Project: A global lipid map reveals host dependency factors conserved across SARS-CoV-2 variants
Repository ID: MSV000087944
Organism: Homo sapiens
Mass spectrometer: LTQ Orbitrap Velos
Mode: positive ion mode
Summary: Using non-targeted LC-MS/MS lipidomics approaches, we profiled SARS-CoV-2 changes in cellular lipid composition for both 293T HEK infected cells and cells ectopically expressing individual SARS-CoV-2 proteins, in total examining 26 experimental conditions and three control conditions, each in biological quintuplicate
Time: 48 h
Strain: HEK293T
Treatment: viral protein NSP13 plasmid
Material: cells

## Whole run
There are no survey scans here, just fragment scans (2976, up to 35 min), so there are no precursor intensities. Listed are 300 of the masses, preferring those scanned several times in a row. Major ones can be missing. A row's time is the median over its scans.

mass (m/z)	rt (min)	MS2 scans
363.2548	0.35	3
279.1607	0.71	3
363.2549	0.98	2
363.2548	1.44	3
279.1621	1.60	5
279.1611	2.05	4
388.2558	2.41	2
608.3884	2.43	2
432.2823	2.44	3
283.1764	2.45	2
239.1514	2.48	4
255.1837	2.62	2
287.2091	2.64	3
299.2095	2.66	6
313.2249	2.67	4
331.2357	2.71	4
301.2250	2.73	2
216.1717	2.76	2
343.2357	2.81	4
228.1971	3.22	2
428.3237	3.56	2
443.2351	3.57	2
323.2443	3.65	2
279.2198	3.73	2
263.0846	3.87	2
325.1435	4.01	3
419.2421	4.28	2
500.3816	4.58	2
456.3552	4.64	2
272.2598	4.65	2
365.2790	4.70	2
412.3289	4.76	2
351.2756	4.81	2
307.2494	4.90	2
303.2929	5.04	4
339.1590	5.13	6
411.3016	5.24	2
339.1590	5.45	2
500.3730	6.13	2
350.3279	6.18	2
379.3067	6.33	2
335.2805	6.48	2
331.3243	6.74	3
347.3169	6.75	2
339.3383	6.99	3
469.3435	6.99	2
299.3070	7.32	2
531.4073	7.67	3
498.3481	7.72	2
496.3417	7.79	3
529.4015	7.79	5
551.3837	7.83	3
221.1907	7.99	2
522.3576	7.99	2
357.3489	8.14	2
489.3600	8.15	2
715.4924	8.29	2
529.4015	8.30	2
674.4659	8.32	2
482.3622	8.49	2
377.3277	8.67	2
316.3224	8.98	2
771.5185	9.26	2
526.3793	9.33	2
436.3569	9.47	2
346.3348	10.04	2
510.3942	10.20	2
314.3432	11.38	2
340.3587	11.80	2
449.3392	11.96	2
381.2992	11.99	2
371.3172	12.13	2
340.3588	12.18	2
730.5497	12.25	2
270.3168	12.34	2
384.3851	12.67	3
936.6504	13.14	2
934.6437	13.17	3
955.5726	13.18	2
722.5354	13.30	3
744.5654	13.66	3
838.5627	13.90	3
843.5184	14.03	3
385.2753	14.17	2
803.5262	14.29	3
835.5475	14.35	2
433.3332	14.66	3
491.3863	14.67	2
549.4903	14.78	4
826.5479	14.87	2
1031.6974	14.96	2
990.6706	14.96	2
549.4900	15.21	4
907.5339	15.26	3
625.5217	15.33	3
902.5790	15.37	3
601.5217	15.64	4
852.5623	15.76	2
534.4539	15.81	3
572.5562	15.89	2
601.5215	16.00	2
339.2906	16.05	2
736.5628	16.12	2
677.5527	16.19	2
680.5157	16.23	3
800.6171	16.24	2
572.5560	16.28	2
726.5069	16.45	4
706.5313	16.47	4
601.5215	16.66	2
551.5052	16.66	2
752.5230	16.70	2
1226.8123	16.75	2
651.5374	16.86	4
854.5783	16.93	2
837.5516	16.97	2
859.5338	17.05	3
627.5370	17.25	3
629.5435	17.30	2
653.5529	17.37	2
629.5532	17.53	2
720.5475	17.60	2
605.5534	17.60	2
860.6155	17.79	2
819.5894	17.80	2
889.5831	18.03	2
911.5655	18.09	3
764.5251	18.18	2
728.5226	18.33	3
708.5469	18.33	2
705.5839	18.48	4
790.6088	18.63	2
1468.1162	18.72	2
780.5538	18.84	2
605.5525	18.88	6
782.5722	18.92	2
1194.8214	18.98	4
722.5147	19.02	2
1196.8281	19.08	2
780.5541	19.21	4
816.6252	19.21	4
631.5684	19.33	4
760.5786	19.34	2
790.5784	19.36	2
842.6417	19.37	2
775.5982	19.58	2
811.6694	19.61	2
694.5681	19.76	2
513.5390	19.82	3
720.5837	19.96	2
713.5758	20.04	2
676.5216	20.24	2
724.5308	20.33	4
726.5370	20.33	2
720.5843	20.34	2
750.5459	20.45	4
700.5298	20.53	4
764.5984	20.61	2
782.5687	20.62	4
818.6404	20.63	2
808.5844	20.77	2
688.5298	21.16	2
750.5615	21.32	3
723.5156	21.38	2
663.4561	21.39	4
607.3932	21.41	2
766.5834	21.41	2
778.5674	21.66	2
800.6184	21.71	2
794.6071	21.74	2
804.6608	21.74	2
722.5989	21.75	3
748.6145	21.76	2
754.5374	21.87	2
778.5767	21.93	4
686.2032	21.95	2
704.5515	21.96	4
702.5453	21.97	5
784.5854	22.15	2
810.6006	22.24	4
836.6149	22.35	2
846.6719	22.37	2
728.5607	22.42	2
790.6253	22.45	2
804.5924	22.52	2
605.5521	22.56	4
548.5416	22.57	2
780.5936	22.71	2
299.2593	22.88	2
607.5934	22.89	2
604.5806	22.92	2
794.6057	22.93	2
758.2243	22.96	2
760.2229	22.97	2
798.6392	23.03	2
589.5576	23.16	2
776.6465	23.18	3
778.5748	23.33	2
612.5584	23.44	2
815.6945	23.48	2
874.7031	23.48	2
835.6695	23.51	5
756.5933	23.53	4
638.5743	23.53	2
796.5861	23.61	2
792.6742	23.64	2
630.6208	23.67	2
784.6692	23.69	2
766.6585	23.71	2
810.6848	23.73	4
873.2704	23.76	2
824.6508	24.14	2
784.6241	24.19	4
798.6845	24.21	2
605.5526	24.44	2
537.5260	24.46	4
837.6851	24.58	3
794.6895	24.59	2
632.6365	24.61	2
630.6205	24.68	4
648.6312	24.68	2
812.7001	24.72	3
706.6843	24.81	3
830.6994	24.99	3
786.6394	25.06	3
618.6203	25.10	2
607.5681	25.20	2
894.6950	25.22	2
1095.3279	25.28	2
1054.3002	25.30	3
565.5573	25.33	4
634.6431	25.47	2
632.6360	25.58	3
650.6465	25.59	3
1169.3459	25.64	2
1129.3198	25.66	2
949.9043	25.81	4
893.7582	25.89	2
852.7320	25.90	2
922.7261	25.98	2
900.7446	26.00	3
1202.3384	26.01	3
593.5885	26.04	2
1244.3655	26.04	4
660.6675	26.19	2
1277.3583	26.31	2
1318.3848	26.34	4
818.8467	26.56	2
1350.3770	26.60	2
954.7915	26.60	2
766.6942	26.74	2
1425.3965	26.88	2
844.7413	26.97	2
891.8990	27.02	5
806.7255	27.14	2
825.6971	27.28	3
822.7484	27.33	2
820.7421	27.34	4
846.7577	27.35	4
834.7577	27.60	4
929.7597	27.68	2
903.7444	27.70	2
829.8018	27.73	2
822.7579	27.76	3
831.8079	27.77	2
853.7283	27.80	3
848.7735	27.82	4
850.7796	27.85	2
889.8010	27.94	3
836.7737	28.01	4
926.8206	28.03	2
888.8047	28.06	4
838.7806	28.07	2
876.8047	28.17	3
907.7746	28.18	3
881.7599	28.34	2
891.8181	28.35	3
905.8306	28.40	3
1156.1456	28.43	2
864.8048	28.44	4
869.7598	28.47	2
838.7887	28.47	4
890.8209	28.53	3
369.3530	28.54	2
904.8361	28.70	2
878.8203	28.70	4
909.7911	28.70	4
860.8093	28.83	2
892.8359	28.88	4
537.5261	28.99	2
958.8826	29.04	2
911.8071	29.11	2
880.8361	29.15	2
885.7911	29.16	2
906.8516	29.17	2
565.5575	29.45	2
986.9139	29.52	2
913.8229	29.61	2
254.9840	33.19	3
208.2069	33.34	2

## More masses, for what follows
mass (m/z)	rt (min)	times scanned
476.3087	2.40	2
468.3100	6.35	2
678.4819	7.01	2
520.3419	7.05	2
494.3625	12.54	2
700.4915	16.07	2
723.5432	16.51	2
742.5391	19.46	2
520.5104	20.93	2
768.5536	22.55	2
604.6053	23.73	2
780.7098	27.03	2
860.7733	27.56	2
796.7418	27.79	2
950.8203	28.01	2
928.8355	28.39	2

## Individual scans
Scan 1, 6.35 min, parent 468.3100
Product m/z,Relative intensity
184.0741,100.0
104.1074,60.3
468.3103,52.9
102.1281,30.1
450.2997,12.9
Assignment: Lipid: LPC 14:0 (C22H46NO7P, [M+H]+). The spectrum gives chain length, not branching or attachment site.
Annotated peaks: 102.1281 C6H16N+ | 104.1074 C5H14NO+ | 184.0741 C5H15NO4P+ | 450.2997 C22H45NO6P+ (loss of H2O) | 468.3103 precursor

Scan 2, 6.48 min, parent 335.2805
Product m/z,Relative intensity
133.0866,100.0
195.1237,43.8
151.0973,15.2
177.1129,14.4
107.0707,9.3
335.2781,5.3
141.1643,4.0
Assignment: Tentatively 2-[2-[2-(2-decoxyethoxy)ethoxy]ethoxy]ethanol, CCCCCCCCCCOCCOCCOCCOCCO or a related isomer (C18H38O5, [M+H]+).
Annotated peaks: 107.0707 C4H11O3+ | 141.1643 C10H21+ | 151.0973 C6H15O4+ | 195.1237 C8H19O5+ | 335.2781 precursor

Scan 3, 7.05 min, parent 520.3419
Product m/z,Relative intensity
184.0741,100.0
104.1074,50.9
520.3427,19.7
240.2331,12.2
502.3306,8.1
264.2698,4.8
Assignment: Fragments are those of a lysophosphatidylcholine. Mass fits LPC 18:2, C26H50NO7P, as [M+H]+.
Annotated peaks: 104.1074 C5H14NO+ | 184.0741 C5H15NO4P+ | 240.2331 C15H30NO+ | 264.2698 C18H34N+ | 502.3306 C26H49NO6P+ (loss of H2O) | 520.3427 precursor

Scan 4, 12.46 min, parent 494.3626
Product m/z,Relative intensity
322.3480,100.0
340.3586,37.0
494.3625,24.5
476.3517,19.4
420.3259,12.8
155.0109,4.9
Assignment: [M+H]+ of LPE O-20:1, C25H52NO6P.
Annotated peaks: 155.0109 C3H8O5P+ | 322.3480 C22H44N+ | 340.3586 C22H46NO+ | 420.3259 C22H47NO4P+ (loss of C3H6O2) | 476.3517 C25H51NO5P+ (loss of H2O) | 494.3625 precursor

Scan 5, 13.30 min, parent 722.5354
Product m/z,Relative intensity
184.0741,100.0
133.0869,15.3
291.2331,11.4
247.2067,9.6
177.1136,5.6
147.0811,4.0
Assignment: Likely the lipid PS O-32:0 (C38H76NO9P, [M+H]+).
Annotated peaks: 147.0811 C10H11O+ | 184.0741 C5H15NO4P+ | 247.2067 C17H27O+ | 291.2331 C19H31O2+

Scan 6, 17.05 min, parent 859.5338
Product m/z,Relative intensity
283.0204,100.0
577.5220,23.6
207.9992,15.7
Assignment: [M+Na]+ of PI 34:1, C43H81O13P.
Annotated peaks: 283.0204 C6H13NaO9P+ | 577.5220 C37H69O4+

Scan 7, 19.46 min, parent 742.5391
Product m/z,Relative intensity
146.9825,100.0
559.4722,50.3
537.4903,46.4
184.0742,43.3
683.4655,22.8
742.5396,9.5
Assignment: Likely the lipid PC 31:0 (C39H78NO8P, [M+Na]+).
Annotated peaks: 146.9825 C2H5NaO4P+ | 537.4903 C34H65O4+ | 683.4655 C36H69NaO8P+ (loss of C3H9N) | 742.5396 precursor

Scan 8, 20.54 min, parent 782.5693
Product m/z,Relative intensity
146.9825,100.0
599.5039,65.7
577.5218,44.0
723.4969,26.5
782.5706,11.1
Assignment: [M+Na]+ of PC 34:1, C42H82NO8P.
Annotated peaks: 146.9825 C2H5NaO4P+ | 577.5218 C37H69O4+ | 723.4969 C39H73NaO8P+ (loss of C3H9N) | 782.5706 precursor

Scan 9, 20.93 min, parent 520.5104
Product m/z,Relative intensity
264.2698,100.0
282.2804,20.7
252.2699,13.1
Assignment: [M+H-H2O]+ of Cer 18:1;O2/16:0, C34H67NO3 (rule-based lipid annotation).
Annotated peaks: 252.2699 C17H34N+ | 264.2698 C18H34N+ | 282.2804 C18H36NO+

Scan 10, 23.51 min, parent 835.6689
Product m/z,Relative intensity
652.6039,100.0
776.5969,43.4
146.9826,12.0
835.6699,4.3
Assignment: [M+Na]+ of SM 42:2;O2, C47H93N2O6P.
Annotated peaks: 146.9826 C2H5NaO4P+ | 776.5969 C44H84NNaO6P+ (loss of C3H9N) | 835.6699 precursor

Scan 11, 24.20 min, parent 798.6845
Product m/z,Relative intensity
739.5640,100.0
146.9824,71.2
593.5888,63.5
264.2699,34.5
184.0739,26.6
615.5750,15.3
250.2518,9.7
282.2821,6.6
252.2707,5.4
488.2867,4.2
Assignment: HexCer 18:1;O2/23:0, C47H91NO8, [M+H]+; hexosylceramide by its class-specific fragments. Double-bond positions are not determined.
Annotated peaks: 264.2699 C18H34N+ | 593.5888 C39H77O3+

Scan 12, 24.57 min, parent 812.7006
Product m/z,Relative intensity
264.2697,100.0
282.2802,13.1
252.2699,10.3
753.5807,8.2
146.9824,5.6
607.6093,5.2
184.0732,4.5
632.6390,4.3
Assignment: Fragments are those of a hexosylceramide. Mass fits HexCer 18:1;O2/24:0, C48H93NO8, as [M+H]+. Double-bond positions are not determined.
Annotated peaks: 252.2699 C17H34N+ | 264.2697 C18H34N+ | 282.2802 C18H36NO+ | 632.6390 C42H82NO2+

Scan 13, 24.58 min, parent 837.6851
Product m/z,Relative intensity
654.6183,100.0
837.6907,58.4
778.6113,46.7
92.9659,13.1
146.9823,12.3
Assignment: Likely the lipid SM 42:1;O2 (C47H95N2O6P, [M+Na]+).
Annotated peaks: 146.9823 C2H5NaO4P+ | 654.6183 C42H81NNaO2+ | 778.6113 C44H86NNaO6P+ (loss of C3H9N) | 837.6907 precursor

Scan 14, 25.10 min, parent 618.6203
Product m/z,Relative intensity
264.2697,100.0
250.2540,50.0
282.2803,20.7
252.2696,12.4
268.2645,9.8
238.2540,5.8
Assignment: Level 3: Cer 41:1;O2 | C41H81NO3 | [M+H-H2O]+.
Annotated peaks: 238.2540 C16H32N+ | 250.2540 C17H32N+ | 252.2696 C17H34N+ | 264.2697 C18H34N+ | 268.2645 C17H34NO+ | 282.2803 C18H36NO+

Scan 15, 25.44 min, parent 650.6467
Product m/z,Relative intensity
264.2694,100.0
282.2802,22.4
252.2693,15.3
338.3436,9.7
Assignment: Cer 18:1;O2/24:0, C42H83NO3, [M+H]+; ceramide by its class-specific fragments. Double-bond positions are not determined.
Annotated peaks: 252.2693 C17H34N+ | 264.2694 C18H34N+ | 282.2802 C18H36NO+ | 338.3436 C22H44NO+

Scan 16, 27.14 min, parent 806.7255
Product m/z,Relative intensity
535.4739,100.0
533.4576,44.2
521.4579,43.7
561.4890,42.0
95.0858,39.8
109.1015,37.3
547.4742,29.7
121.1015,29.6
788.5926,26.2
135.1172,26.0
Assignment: Lipid: TG 47:2 (C50H92O6, [M+NH4]+). Only the total of carbons and double bonds is known.
Annotated peaks: 95.0858 C7H11+ | 109.1015 C8H13+ | 121.1015 C9H13+ | 135.1172 C10H15+ | 521.4579 C33H61O4+ | 533.4576 C34H61O4+ | 535.4739 C34H63O4+ | 547.4742 C35H63O4+ | 561.4890 C36H65O4+

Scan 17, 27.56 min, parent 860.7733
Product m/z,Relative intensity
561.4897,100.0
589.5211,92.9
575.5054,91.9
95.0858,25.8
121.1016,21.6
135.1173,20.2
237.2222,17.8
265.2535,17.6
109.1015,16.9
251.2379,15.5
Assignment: [M+NH4]+ of TG 51:3, C54H98O6 (rule-based lipid annotation). Only the total of carbons and double bonds is known.
Annotated peaks: 95.0858 C7H11+ | 109.1015 C8H13+ | 121.1016 C9H13+ | 135.1173 C10H15+ | 237.2222 C16H29O+ | 251.2379 C17H31O+ | 265.2535 C18H33O+ | 561.4897 C36H65O4+ | 575.5054 C37H67O4+ | 589.5211 C38H69O4+

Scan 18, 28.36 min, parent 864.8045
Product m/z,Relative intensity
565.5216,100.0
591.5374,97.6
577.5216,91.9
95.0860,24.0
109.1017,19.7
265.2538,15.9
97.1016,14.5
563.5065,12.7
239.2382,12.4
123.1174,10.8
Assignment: Lipid: TG 51:1 (C54H102O6, [M+NH4]+).
Annotated peaks: 95.0860 C7H11+ | 97.1016 C7H13+ | 109.1017 C8H13+ | 123.1174 C9H15+ | 239.2382 C16H31O+ | 265.2538 C18H33O+ | 563.5065 C36H67O4+ | 565.5216 C36H69O4+ | 577.5216 C37H69O4+ | 591.5374 C38H71O4+

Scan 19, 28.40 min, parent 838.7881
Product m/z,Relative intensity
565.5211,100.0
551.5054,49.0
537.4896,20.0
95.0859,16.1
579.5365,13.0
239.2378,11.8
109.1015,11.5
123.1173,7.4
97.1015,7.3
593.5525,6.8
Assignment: Level 3: TG 49:0 | C52H100O6 | [M+NH4]+. Only the total of carbons and double bonds is known.
Annotated peaks: 95.0859 C7H11+ | 97.1015 C7H13+ | 109.1015 C8H13+ | 123.1173 C9H15+ | 239.2378 C16H31O+ | 537.4896 C34H65O4+ | 551.5054 C35H67O4+ | 565.5211 C36H69O4+ | 579.5365 C37H71O4+ | 593.5525 C38H73O4+

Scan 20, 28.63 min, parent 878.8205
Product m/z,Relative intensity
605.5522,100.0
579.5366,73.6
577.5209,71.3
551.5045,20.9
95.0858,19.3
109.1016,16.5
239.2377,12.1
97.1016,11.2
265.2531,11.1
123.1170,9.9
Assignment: [M+NH4]+ of TG 52:1, C55H104O6 (rule-based lipid annotation). Only the total of carbons and double bonds is known.
Annotated peaks: 95.0858 C7H11+ | 97.1016 C7H13+ | 109.1016 C8H13+ | 123.1170 C9H15+ | 239.2377 C16H31O+ | 265.2531 C18H33O+ | 551.5045 C35H67O4+ | 577.5209 C37H69O4+ | 579.5366 C37H71O4+ | 605.5522 C39H73O4+

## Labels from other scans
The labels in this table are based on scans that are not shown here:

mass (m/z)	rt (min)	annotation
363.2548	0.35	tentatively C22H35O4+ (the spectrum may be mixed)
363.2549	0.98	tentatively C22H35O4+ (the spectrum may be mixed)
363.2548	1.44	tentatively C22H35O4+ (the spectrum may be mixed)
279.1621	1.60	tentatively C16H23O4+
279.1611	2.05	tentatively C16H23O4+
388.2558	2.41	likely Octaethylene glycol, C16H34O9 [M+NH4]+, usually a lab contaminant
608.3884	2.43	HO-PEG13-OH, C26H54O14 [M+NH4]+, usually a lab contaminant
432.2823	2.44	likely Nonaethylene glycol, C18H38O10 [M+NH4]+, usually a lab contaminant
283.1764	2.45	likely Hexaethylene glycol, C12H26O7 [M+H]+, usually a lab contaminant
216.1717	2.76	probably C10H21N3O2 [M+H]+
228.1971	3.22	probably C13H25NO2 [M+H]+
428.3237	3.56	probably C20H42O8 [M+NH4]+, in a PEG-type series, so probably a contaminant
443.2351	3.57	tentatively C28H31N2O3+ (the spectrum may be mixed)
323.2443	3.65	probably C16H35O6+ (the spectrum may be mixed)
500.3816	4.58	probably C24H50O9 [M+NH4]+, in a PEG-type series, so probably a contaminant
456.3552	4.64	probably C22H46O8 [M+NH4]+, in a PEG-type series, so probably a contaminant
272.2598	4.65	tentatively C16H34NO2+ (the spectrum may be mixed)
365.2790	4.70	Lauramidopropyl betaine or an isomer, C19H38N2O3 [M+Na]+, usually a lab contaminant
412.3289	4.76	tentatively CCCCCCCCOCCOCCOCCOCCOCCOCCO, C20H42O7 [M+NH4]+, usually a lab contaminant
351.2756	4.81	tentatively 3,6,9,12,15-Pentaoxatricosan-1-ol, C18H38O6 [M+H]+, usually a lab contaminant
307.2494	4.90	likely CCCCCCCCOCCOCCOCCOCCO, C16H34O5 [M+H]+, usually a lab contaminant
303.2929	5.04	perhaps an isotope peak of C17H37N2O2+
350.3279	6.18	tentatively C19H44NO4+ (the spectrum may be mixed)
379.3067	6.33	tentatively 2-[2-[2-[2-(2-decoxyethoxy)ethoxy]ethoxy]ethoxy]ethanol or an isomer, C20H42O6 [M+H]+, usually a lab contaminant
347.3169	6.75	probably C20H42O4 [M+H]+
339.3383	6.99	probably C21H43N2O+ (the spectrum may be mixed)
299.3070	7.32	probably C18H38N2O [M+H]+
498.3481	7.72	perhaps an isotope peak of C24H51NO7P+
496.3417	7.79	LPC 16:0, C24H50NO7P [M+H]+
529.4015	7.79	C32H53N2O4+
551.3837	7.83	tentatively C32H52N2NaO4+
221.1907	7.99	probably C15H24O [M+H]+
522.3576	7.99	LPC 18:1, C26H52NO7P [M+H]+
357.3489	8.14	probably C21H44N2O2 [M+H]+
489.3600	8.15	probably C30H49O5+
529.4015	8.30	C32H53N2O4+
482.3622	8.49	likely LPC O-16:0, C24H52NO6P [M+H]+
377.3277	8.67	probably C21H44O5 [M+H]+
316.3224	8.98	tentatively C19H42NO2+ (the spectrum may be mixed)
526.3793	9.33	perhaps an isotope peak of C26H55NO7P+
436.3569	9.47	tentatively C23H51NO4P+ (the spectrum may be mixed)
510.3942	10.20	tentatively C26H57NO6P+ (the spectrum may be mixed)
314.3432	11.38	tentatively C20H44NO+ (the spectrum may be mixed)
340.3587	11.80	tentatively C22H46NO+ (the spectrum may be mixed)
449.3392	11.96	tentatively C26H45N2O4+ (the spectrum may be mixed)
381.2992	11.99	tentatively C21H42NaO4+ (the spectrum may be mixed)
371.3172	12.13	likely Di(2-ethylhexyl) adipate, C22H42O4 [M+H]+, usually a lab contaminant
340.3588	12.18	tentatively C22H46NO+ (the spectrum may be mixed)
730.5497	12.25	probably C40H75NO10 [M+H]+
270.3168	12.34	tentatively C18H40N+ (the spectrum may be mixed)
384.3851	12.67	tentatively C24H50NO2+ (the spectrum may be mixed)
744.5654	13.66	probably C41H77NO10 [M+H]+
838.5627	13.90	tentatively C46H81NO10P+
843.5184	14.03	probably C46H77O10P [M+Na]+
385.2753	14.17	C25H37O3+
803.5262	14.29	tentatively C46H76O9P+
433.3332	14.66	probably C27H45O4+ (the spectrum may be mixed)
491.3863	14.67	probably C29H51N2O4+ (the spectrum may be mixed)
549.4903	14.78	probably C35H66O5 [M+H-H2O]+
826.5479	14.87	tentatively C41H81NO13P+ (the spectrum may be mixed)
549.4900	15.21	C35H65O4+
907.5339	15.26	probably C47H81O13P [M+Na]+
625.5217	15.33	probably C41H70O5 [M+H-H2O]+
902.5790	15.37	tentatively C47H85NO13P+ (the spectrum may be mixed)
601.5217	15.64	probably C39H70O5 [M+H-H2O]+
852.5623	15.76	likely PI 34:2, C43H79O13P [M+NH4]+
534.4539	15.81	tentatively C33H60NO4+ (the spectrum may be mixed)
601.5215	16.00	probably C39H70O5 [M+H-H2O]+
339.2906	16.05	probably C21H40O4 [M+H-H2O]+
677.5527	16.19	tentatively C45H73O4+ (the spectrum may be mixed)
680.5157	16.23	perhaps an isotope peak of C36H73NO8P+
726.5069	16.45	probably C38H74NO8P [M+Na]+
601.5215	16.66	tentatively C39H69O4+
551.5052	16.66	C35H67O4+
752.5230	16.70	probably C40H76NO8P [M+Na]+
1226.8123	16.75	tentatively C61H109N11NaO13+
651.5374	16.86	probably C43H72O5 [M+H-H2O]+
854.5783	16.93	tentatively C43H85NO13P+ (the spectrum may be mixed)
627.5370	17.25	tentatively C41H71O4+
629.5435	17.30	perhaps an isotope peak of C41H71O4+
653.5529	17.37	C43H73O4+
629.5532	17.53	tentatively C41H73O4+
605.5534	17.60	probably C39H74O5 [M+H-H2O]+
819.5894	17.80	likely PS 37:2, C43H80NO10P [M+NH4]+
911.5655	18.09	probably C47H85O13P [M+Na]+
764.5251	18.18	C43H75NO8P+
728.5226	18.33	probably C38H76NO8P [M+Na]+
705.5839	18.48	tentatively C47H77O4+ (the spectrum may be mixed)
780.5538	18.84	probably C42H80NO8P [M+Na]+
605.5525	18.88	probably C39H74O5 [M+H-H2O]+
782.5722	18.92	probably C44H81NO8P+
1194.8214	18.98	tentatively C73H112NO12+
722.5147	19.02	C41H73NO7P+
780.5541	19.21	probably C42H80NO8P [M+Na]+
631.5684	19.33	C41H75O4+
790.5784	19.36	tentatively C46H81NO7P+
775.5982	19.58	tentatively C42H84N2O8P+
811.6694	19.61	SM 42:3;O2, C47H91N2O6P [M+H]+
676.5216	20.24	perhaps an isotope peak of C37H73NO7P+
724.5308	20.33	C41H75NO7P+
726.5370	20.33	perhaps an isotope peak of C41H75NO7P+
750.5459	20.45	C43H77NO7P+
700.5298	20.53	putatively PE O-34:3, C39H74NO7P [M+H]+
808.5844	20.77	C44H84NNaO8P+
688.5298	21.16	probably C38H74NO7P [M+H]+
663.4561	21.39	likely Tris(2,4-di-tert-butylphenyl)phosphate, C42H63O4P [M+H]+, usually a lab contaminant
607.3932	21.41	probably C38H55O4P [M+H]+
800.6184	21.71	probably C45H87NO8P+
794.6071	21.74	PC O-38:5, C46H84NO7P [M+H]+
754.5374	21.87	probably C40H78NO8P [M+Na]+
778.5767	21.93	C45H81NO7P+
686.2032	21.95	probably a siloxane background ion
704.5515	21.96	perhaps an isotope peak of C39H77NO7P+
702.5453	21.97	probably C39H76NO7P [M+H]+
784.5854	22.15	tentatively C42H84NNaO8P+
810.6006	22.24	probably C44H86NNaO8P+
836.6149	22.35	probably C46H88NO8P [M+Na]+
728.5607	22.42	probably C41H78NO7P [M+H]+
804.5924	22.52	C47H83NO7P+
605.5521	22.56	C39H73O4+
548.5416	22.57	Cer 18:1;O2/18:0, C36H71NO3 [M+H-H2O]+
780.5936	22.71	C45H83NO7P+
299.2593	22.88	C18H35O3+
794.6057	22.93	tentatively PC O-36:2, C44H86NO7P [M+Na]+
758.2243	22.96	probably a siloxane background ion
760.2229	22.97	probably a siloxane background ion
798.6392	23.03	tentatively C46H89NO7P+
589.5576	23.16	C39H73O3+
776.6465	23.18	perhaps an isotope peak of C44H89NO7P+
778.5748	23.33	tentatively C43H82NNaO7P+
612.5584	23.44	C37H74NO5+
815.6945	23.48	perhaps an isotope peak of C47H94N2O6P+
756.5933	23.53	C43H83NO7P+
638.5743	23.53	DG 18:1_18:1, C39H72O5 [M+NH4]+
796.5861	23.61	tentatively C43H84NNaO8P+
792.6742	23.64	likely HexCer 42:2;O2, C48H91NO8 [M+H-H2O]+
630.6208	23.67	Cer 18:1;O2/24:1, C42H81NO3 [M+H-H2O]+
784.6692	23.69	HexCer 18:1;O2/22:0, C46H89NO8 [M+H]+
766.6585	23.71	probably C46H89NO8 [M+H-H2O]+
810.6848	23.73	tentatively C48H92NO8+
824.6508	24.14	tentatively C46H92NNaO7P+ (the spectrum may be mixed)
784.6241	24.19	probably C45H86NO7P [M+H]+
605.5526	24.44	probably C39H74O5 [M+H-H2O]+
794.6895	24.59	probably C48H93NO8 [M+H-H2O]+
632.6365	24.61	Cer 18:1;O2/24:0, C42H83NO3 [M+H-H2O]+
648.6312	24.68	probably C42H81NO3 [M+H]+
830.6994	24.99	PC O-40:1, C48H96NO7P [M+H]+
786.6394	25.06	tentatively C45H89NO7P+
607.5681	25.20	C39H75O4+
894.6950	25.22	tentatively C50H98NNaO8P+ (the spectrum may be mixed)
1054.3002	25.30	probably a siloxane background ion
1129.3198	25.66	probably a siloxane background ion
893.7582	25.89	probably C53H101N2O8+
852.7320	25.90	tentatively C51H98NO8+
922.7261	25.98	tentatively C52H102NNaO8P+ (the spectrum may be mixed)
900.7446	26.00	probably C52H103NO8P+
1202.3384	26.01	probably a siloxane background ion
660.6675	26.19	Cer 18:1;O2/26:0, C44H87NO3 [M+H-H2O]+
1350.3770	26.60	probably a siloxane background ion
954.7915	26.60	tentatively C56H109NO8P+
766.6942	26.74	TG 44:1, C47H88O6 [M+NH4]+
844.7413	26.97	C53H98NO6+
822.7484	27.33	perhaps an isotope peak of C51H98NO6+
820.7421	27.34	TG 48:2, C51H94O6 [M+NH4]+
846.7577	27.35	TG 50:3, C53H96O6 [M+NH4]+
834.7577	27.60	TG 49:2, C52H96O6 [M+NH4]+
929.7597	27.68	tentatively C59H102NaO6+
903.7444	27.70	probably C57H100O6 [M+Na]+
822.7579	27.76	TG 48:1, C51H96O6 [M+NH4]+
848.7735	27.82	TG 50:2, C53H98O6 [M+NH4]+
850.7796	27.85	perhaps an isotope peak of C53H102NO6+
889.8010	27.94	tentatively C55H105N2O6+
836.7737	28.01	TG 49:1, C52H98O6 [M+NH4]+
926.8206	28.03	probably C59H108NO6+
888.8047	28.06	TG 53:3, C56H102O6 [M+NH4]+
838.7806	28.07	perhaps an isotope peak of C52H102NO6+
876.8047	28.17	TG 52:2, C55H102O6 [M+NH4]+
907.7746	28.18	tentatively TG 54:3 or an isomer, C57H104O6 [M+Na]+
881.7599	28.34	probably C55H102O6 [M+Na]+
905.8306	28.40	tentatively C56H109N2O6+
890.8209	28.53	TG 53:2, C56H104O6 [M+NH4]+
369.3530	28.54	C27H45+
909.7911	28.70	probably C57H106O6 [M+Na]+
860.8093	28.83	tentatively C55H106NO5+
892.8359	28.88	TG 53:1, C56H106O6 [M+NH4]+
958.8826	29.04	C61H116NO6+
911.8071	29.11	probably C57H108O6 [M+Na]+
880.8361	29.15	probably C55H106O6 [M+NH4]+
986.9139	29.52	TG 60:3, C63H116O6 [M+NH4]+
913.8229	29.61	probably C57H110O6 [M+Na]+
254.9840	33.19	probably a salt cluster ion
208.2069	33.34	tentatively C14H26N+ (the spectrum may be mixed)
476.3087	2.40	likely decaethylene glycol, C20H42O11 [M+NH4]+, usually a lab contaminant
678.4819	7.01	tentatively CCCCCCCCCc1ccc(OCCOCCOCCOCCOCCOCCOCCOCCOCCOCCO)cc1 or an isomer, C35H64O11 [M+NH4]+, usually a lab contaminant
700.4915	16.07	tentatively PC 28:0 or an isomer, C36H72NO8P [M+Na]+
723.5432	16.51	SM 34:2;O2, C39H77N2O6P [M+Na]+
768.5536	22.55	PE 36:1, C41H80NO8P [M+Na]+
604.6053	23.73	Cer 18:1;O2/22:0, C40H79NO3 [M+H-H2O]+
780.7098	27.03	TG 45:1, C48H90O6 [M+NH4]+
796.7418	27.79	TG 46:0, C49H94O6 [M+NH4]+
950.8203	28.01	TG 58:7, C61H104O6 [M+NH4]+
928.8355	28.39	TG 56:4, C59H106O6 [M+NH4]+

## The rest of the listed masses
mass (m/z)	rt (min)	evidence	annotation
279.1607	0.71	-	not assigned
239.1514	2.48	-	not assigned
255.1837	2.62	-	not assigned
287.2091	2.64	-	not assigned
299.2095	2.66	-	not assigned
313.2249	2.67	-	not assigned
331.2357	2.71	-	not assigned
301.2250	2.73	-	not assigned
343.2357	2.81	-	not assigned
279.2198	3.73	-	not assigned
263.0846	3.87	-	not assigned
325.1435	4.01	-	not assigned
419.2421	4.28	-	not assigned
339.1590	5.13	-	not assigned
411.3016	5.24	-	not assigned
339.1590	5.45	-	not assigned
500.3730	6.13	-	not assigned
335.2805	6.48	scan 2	tentatively 2-[2-[2-(2-decoxyethoxy)ethoxy]ethoxy]ethanol or an isomer, C18H38O5 [M+H]+, usually a lab contaminant
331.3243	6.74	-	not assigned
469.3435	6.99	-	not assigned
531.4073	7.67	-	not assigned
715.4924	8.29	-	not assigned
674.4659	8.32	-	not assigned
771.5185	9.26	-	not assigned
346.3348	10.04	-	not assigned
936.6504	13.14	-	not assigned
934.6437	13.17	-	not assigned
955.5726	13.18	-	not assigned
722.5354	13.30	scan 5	likely PS O-32:0, C38H76NO9P [M+H]+
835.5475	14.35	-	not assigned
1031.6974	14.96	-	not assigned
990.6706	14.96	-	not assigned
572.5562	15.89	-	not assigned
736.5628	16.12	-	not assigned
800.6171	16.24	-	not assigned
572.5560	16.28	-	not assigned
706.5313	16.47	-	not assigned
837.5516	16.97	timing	probably [M+H]+ of the molecule that gives 859.5338 (PI 34:1)
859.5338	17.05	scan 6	PI 34:1, C43H81O13P [M+Na]+
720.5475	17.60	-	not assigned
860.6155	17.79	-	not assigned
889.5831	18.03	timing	probably [M+H]+ of the molecule that gives 911.5655 (C47H85O13P)
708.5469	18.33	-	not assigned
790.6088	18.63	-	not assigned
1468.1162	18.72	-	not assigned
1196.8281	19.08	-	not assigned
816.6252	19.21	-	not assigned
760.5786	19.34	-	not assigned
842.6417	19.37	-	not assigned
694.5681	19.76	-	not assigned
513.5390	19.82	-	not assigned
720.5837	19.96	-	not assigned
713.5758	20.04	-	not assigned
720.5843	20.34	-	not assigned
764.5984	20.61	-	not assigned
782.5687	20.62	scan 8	PC 34:1, C42H82NO8P [M+Na]+
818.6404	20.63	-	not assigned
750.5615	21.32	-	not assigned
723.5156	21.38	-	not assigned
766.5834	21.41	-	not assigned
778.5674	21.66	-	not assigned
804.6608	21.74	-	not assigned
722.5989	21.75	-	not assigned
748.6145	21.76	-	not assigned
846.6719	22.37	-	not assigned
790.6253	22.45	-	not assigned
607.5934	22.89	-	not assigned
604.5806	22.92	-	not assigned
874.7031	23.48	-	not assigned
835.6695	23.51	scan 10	SM 42:2;O2, C47H93N2O6P [M+Na]+
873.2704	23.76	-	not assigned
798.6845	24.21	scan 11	HexCer 18:1;O2/23:0, C47H91NO8 [M+H]+
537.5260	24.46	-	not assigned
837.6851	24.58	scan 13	likely SM 42:1;O2, C47H95N2O6P [M+Na]+
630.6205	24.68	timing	probably [M+H-H2O]+ of the molecule that gives 648.6312 (C42H81NO3)
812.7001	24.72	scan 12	HexCer 18:1;O2/24:0, C48H93NO8 [M+H]+
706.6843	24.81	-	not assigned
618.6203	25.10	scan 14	Cer 41:1;O2, C41H81NO3 [M+H-H2O]+
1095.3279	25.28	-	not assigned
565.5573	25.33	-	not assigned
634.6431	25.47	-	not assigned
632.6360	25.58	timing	probably [M+H-H2O]+ of the molecule that gives 650.6465 (Cer 18:1;O2/24:0)
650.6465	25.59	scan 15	Cer 18:1;O2/24:0, C42H83NO3 [M+H]+
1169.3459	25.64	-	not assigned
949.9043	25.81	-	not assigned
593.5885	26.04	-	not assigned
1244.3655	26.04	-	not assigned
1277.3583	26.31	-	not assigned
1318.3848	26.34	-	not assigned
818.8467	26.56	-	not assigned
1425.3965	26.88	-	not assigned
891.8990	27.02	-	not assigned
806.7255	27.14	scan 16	TG 47:2, C50H92O6 [M+NH4]+
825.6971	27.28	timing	probably [M+Na]+ of the molecule that gives 820.7421 (TG 48:2)
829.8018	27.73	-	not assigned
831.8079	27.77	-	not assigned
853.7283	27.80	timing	probably [M+Na]+ of the molecule that gives 848.7735 (TG 50:2)
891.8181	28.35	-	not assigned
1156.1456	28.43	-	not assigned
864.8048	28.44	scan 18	TG 51:1, C54H102O6 [M+NH4]+
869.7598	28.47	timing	probably [M+Na]+ of the molecule that gives 864.8048 (TG 51:1)
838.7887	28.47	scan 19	TG 49:0, C52H100O6 [M+NH4]+
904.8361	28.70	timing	probably [M+NH4]+ of the molecule that gives 909.7911 (C57H106O6)
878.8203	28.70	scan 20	TG 52:1, C55H104O6 [M+NH4]+
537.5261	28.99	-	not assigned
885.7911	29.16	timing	probably [M+Na]+ of the molecule that gives 880.8361 (C55H106O6)
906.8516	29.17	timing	probably [M+NH4]+ of the molecule that gives 911.8071 (C57H108O6)
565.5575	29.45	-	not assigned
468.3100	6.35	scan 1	LPC 14:0, C22H46NO7P [M+H]+
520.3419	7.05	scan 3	LPC 18:2, C26H50NO7P [M+H]+
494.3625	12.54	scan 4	LPE O-20:1, C25H52NO6P [M+H]+
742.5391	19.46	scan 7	likely PC 31:0, C39H78NO8P [M+Na]+
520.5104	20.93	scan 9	Cer 18:1;O2/16:0, C34H67NO3 [M+H-H2O]+
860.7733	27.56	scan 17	TG 51:3, C54H98O6 [M+NH4]+

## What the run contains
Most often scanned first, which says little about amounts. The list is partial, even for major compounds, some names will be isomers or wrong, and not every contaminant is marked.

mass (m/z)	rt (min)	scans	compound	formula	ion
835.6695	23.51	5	SM 42:2;O2	C47H93N2O6P	[M+Na]+
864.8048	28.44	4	TG 51:1	C54H102O6	[M+NH4]+
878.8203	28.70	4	TG 52:1	C55H104O6	[M+NH4]+
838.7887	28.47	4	TG 49:0	C52H100O6	[M+NH4]+
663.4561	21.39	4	likely Tris(2,4-di-tert-butylphenyl)phosphate, usually a lab contaminant	C42H63O4P	[M+H]+
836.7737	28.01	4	TG 49:1	C52H98O6	[M+NH4]+
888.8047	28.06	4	TG 53:3	C56H102O6	[M+NH4]+
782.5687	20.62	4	PC 34:1	C42H82NO8P	[M+Na]+
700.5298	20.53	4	putatively PE O-34:3	C39H74NO7P	[M+H]+
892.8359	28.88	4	TG 53:1	C56H106O6	[M+NH4]+
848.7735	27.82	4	TG 50:2	C53H98O6	[M+NH4]+
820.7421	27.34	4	TG 48:2	C51H94O6	[M+NH4]+
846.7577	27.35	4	TG 50:3	C53H96O6	[M+NH4]+
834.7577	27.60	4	TG 49:2	C52H96O6	[M+NH4]+
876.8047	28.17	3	TG 52:2	C55H102O6	[M+NH4]+
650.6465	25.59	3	Cer 18:1;O2/24:0	C42H83NO3	[M+H]+
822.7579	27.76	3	TG 48:1	C51H96O6	[M+NH4]+
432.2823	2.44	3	likely Nonaethylene glycol, usually a lab contaminant	C18H38O10	[M+NH4]+
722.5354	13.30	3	likely PS O-32:0	C38H76NO9P	[M+H]+
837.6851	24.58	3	likely SM 42:1;O2	C47H95N2O6P	[M+Na]+
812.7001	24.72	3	HexCer 18:1;O2/24:0	C48H93NO8	[M+H]+
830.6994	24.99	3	PC O-40:1	C48H96NO7P	[M+H]+
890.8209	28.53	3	TG 53:2	C56H104O6	[M+NH4]+
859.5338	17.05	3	PI 34:1	C43H81O13P	[M+Na]+
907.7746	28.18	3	tentatively TG 54:3 or an isomer	C57H104O6	[M+Na]+
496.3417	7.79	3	LPC 16:0	C24H50NO7P	[M+H]+
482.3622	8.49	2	likely LPC O-16:0	C24H52NO6P	[M+H]+
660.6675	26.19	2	Cer 18:1;O2/26:0	C44H87NO3	[M+H-H2O]+
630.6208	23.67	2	Cer 18:1;O2/24:1	C42H81NO3	[M+H-H2O]+
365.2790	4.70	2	Lauramidopropyl betaine or an isomer, usually a lab contaminant	C19H38N2O3	[M+Na]+
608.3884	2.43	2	HO-PEG13-OH, usually a lab contaminant	C26H54O14	[M+NH4]+
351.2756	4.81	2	tentatively 3,6,9,12,15-Pentaoxatricosan-1-ol, usually a lab contaminant	C18H38O6	[M+H]+
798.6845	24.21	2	HexCer 18:1;O2/23:0	C47H91NO8	[M+H]+
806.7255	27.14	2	TG 47:2	C50H92O6	[M+NH4]+
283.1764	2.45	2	likely Hexaethylene glycol, usually a lab contaminant	C12H26O7	[M+H]+
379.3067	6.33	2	tentatively 2-[2-[2-[2-(2-decoxyethoxy)ethoxy]ethoxy]ethoxy]ethanol or an isomer, usually a lab contaminant	C20H42O6	[M+H]+
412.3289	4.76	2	tentatively CCCCCCCCOCCOCCOCCOCCOCCOCCO, usually a lab contaminant	C20H42O7	[M+NH4]+
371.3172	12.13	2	likely Di(2-ethylhexyl) adipate, usually a lab contaminant	C22H42O4	[M+H]+
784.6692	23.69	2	HexCer 18:1;O2/22:0	C46H89NO8	[M+H]+
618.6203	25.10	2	Cer 41:1;O2	C41H81NO3	[M+H-H2O]+
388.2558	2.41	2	likely Octaethylene glycol, usually a lab contaminant	C16H34O9	[M+NH4]+
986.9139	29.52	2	TG 60:3	C63H116O6	[M+NH4]+
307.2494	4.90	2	likely CCCCCCCCOCCOCCOCCOCCO, usually a lab contaminant	C16H34O5	[M+H]+
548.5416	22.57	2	Cer 18:1;O2/18:0	C36H71NO3	[M+H-H2O]+
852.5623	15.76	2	likely PI 34:2	C43H79O13P	[M+NH4]+
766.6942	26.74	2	TG 44:1	C47H88O6	[M+NH4]+
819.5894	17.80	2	likely PS 37:2	C43H80NO10P	[M+NH4]+
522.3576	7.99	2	LPC 18:1	C26H52NO7P	[M+H]+
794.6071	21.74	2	PC O-38:5	C46H84NO7P	[M+H]+
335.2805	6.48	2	tentatively 2-[2-[2-(2-decoxyethoxy)ethoxy]ethoxy]ethanol or an isomer, usually a lab contaminant	C18H38O5	[M+H]+
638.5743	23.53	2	DG 18:1_18:1	C39H72O5	[M+NH4]+
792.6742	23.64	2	likely HexCer 42:2;O2	C48H91NO8	[M+H-H2O]+
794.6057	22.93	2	tentatively PC O-36:2	C44H86NO7P	[M+Na]+
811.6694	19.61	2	SM 42:3;O2	C47H91N2O6P	[M+H]+
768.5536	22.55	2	PE 36:1	C41H80NO8P	[M+Na]+
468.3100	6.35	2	LPC 14:0	C22H46NO7P	[M+H]+
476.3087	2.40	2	likely decaethylene glycol, usually a lab contaminant	C20H42O11	[M+NH4]+
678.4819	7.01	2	tentatively CCCCCCCCCc1ccc(OCCOCCOCCOCCOCCOCCOCCOCCOCCOCCO)cc1 or an isomer, usually a lab contaminant	C35H64O11	[M+NH4]+
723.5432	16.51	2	SM 34:2;O2	C39H77N2O6P	[M+Na]+
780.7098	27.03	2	TG 45:1	C48H90O6	[M+NH4]+
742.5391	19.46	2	likely PC 31:0	C39H78NO8P	[M+Na]+
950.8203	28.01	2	TG 58:7	C61H104O6	[M+NH4]+
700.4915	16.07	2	tentatively PC 28:0 or an isomer	C36H72NO8P	[M+Na]+
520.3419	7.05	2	LPC 18:2	C26H50NO7P	[M+H]+
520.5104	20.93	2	Cer 18:1;O2/16:0	C34H67NO3	[M+H-H2O]+
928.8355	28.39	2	TG 56:4	C59H106O6	[M+NH4]+
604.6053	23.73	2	Cer 18:1;O2/22:0	C40H79NO3	[M+H-H2O]+
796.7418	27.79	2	TG 46:0	C49H94O6	[M+NH4]+
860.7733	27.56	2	TG 51:3	C54H98O6	[M+NH4]+
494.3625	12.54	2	LPE O-20:1	C25H52NO6P	[M+H]+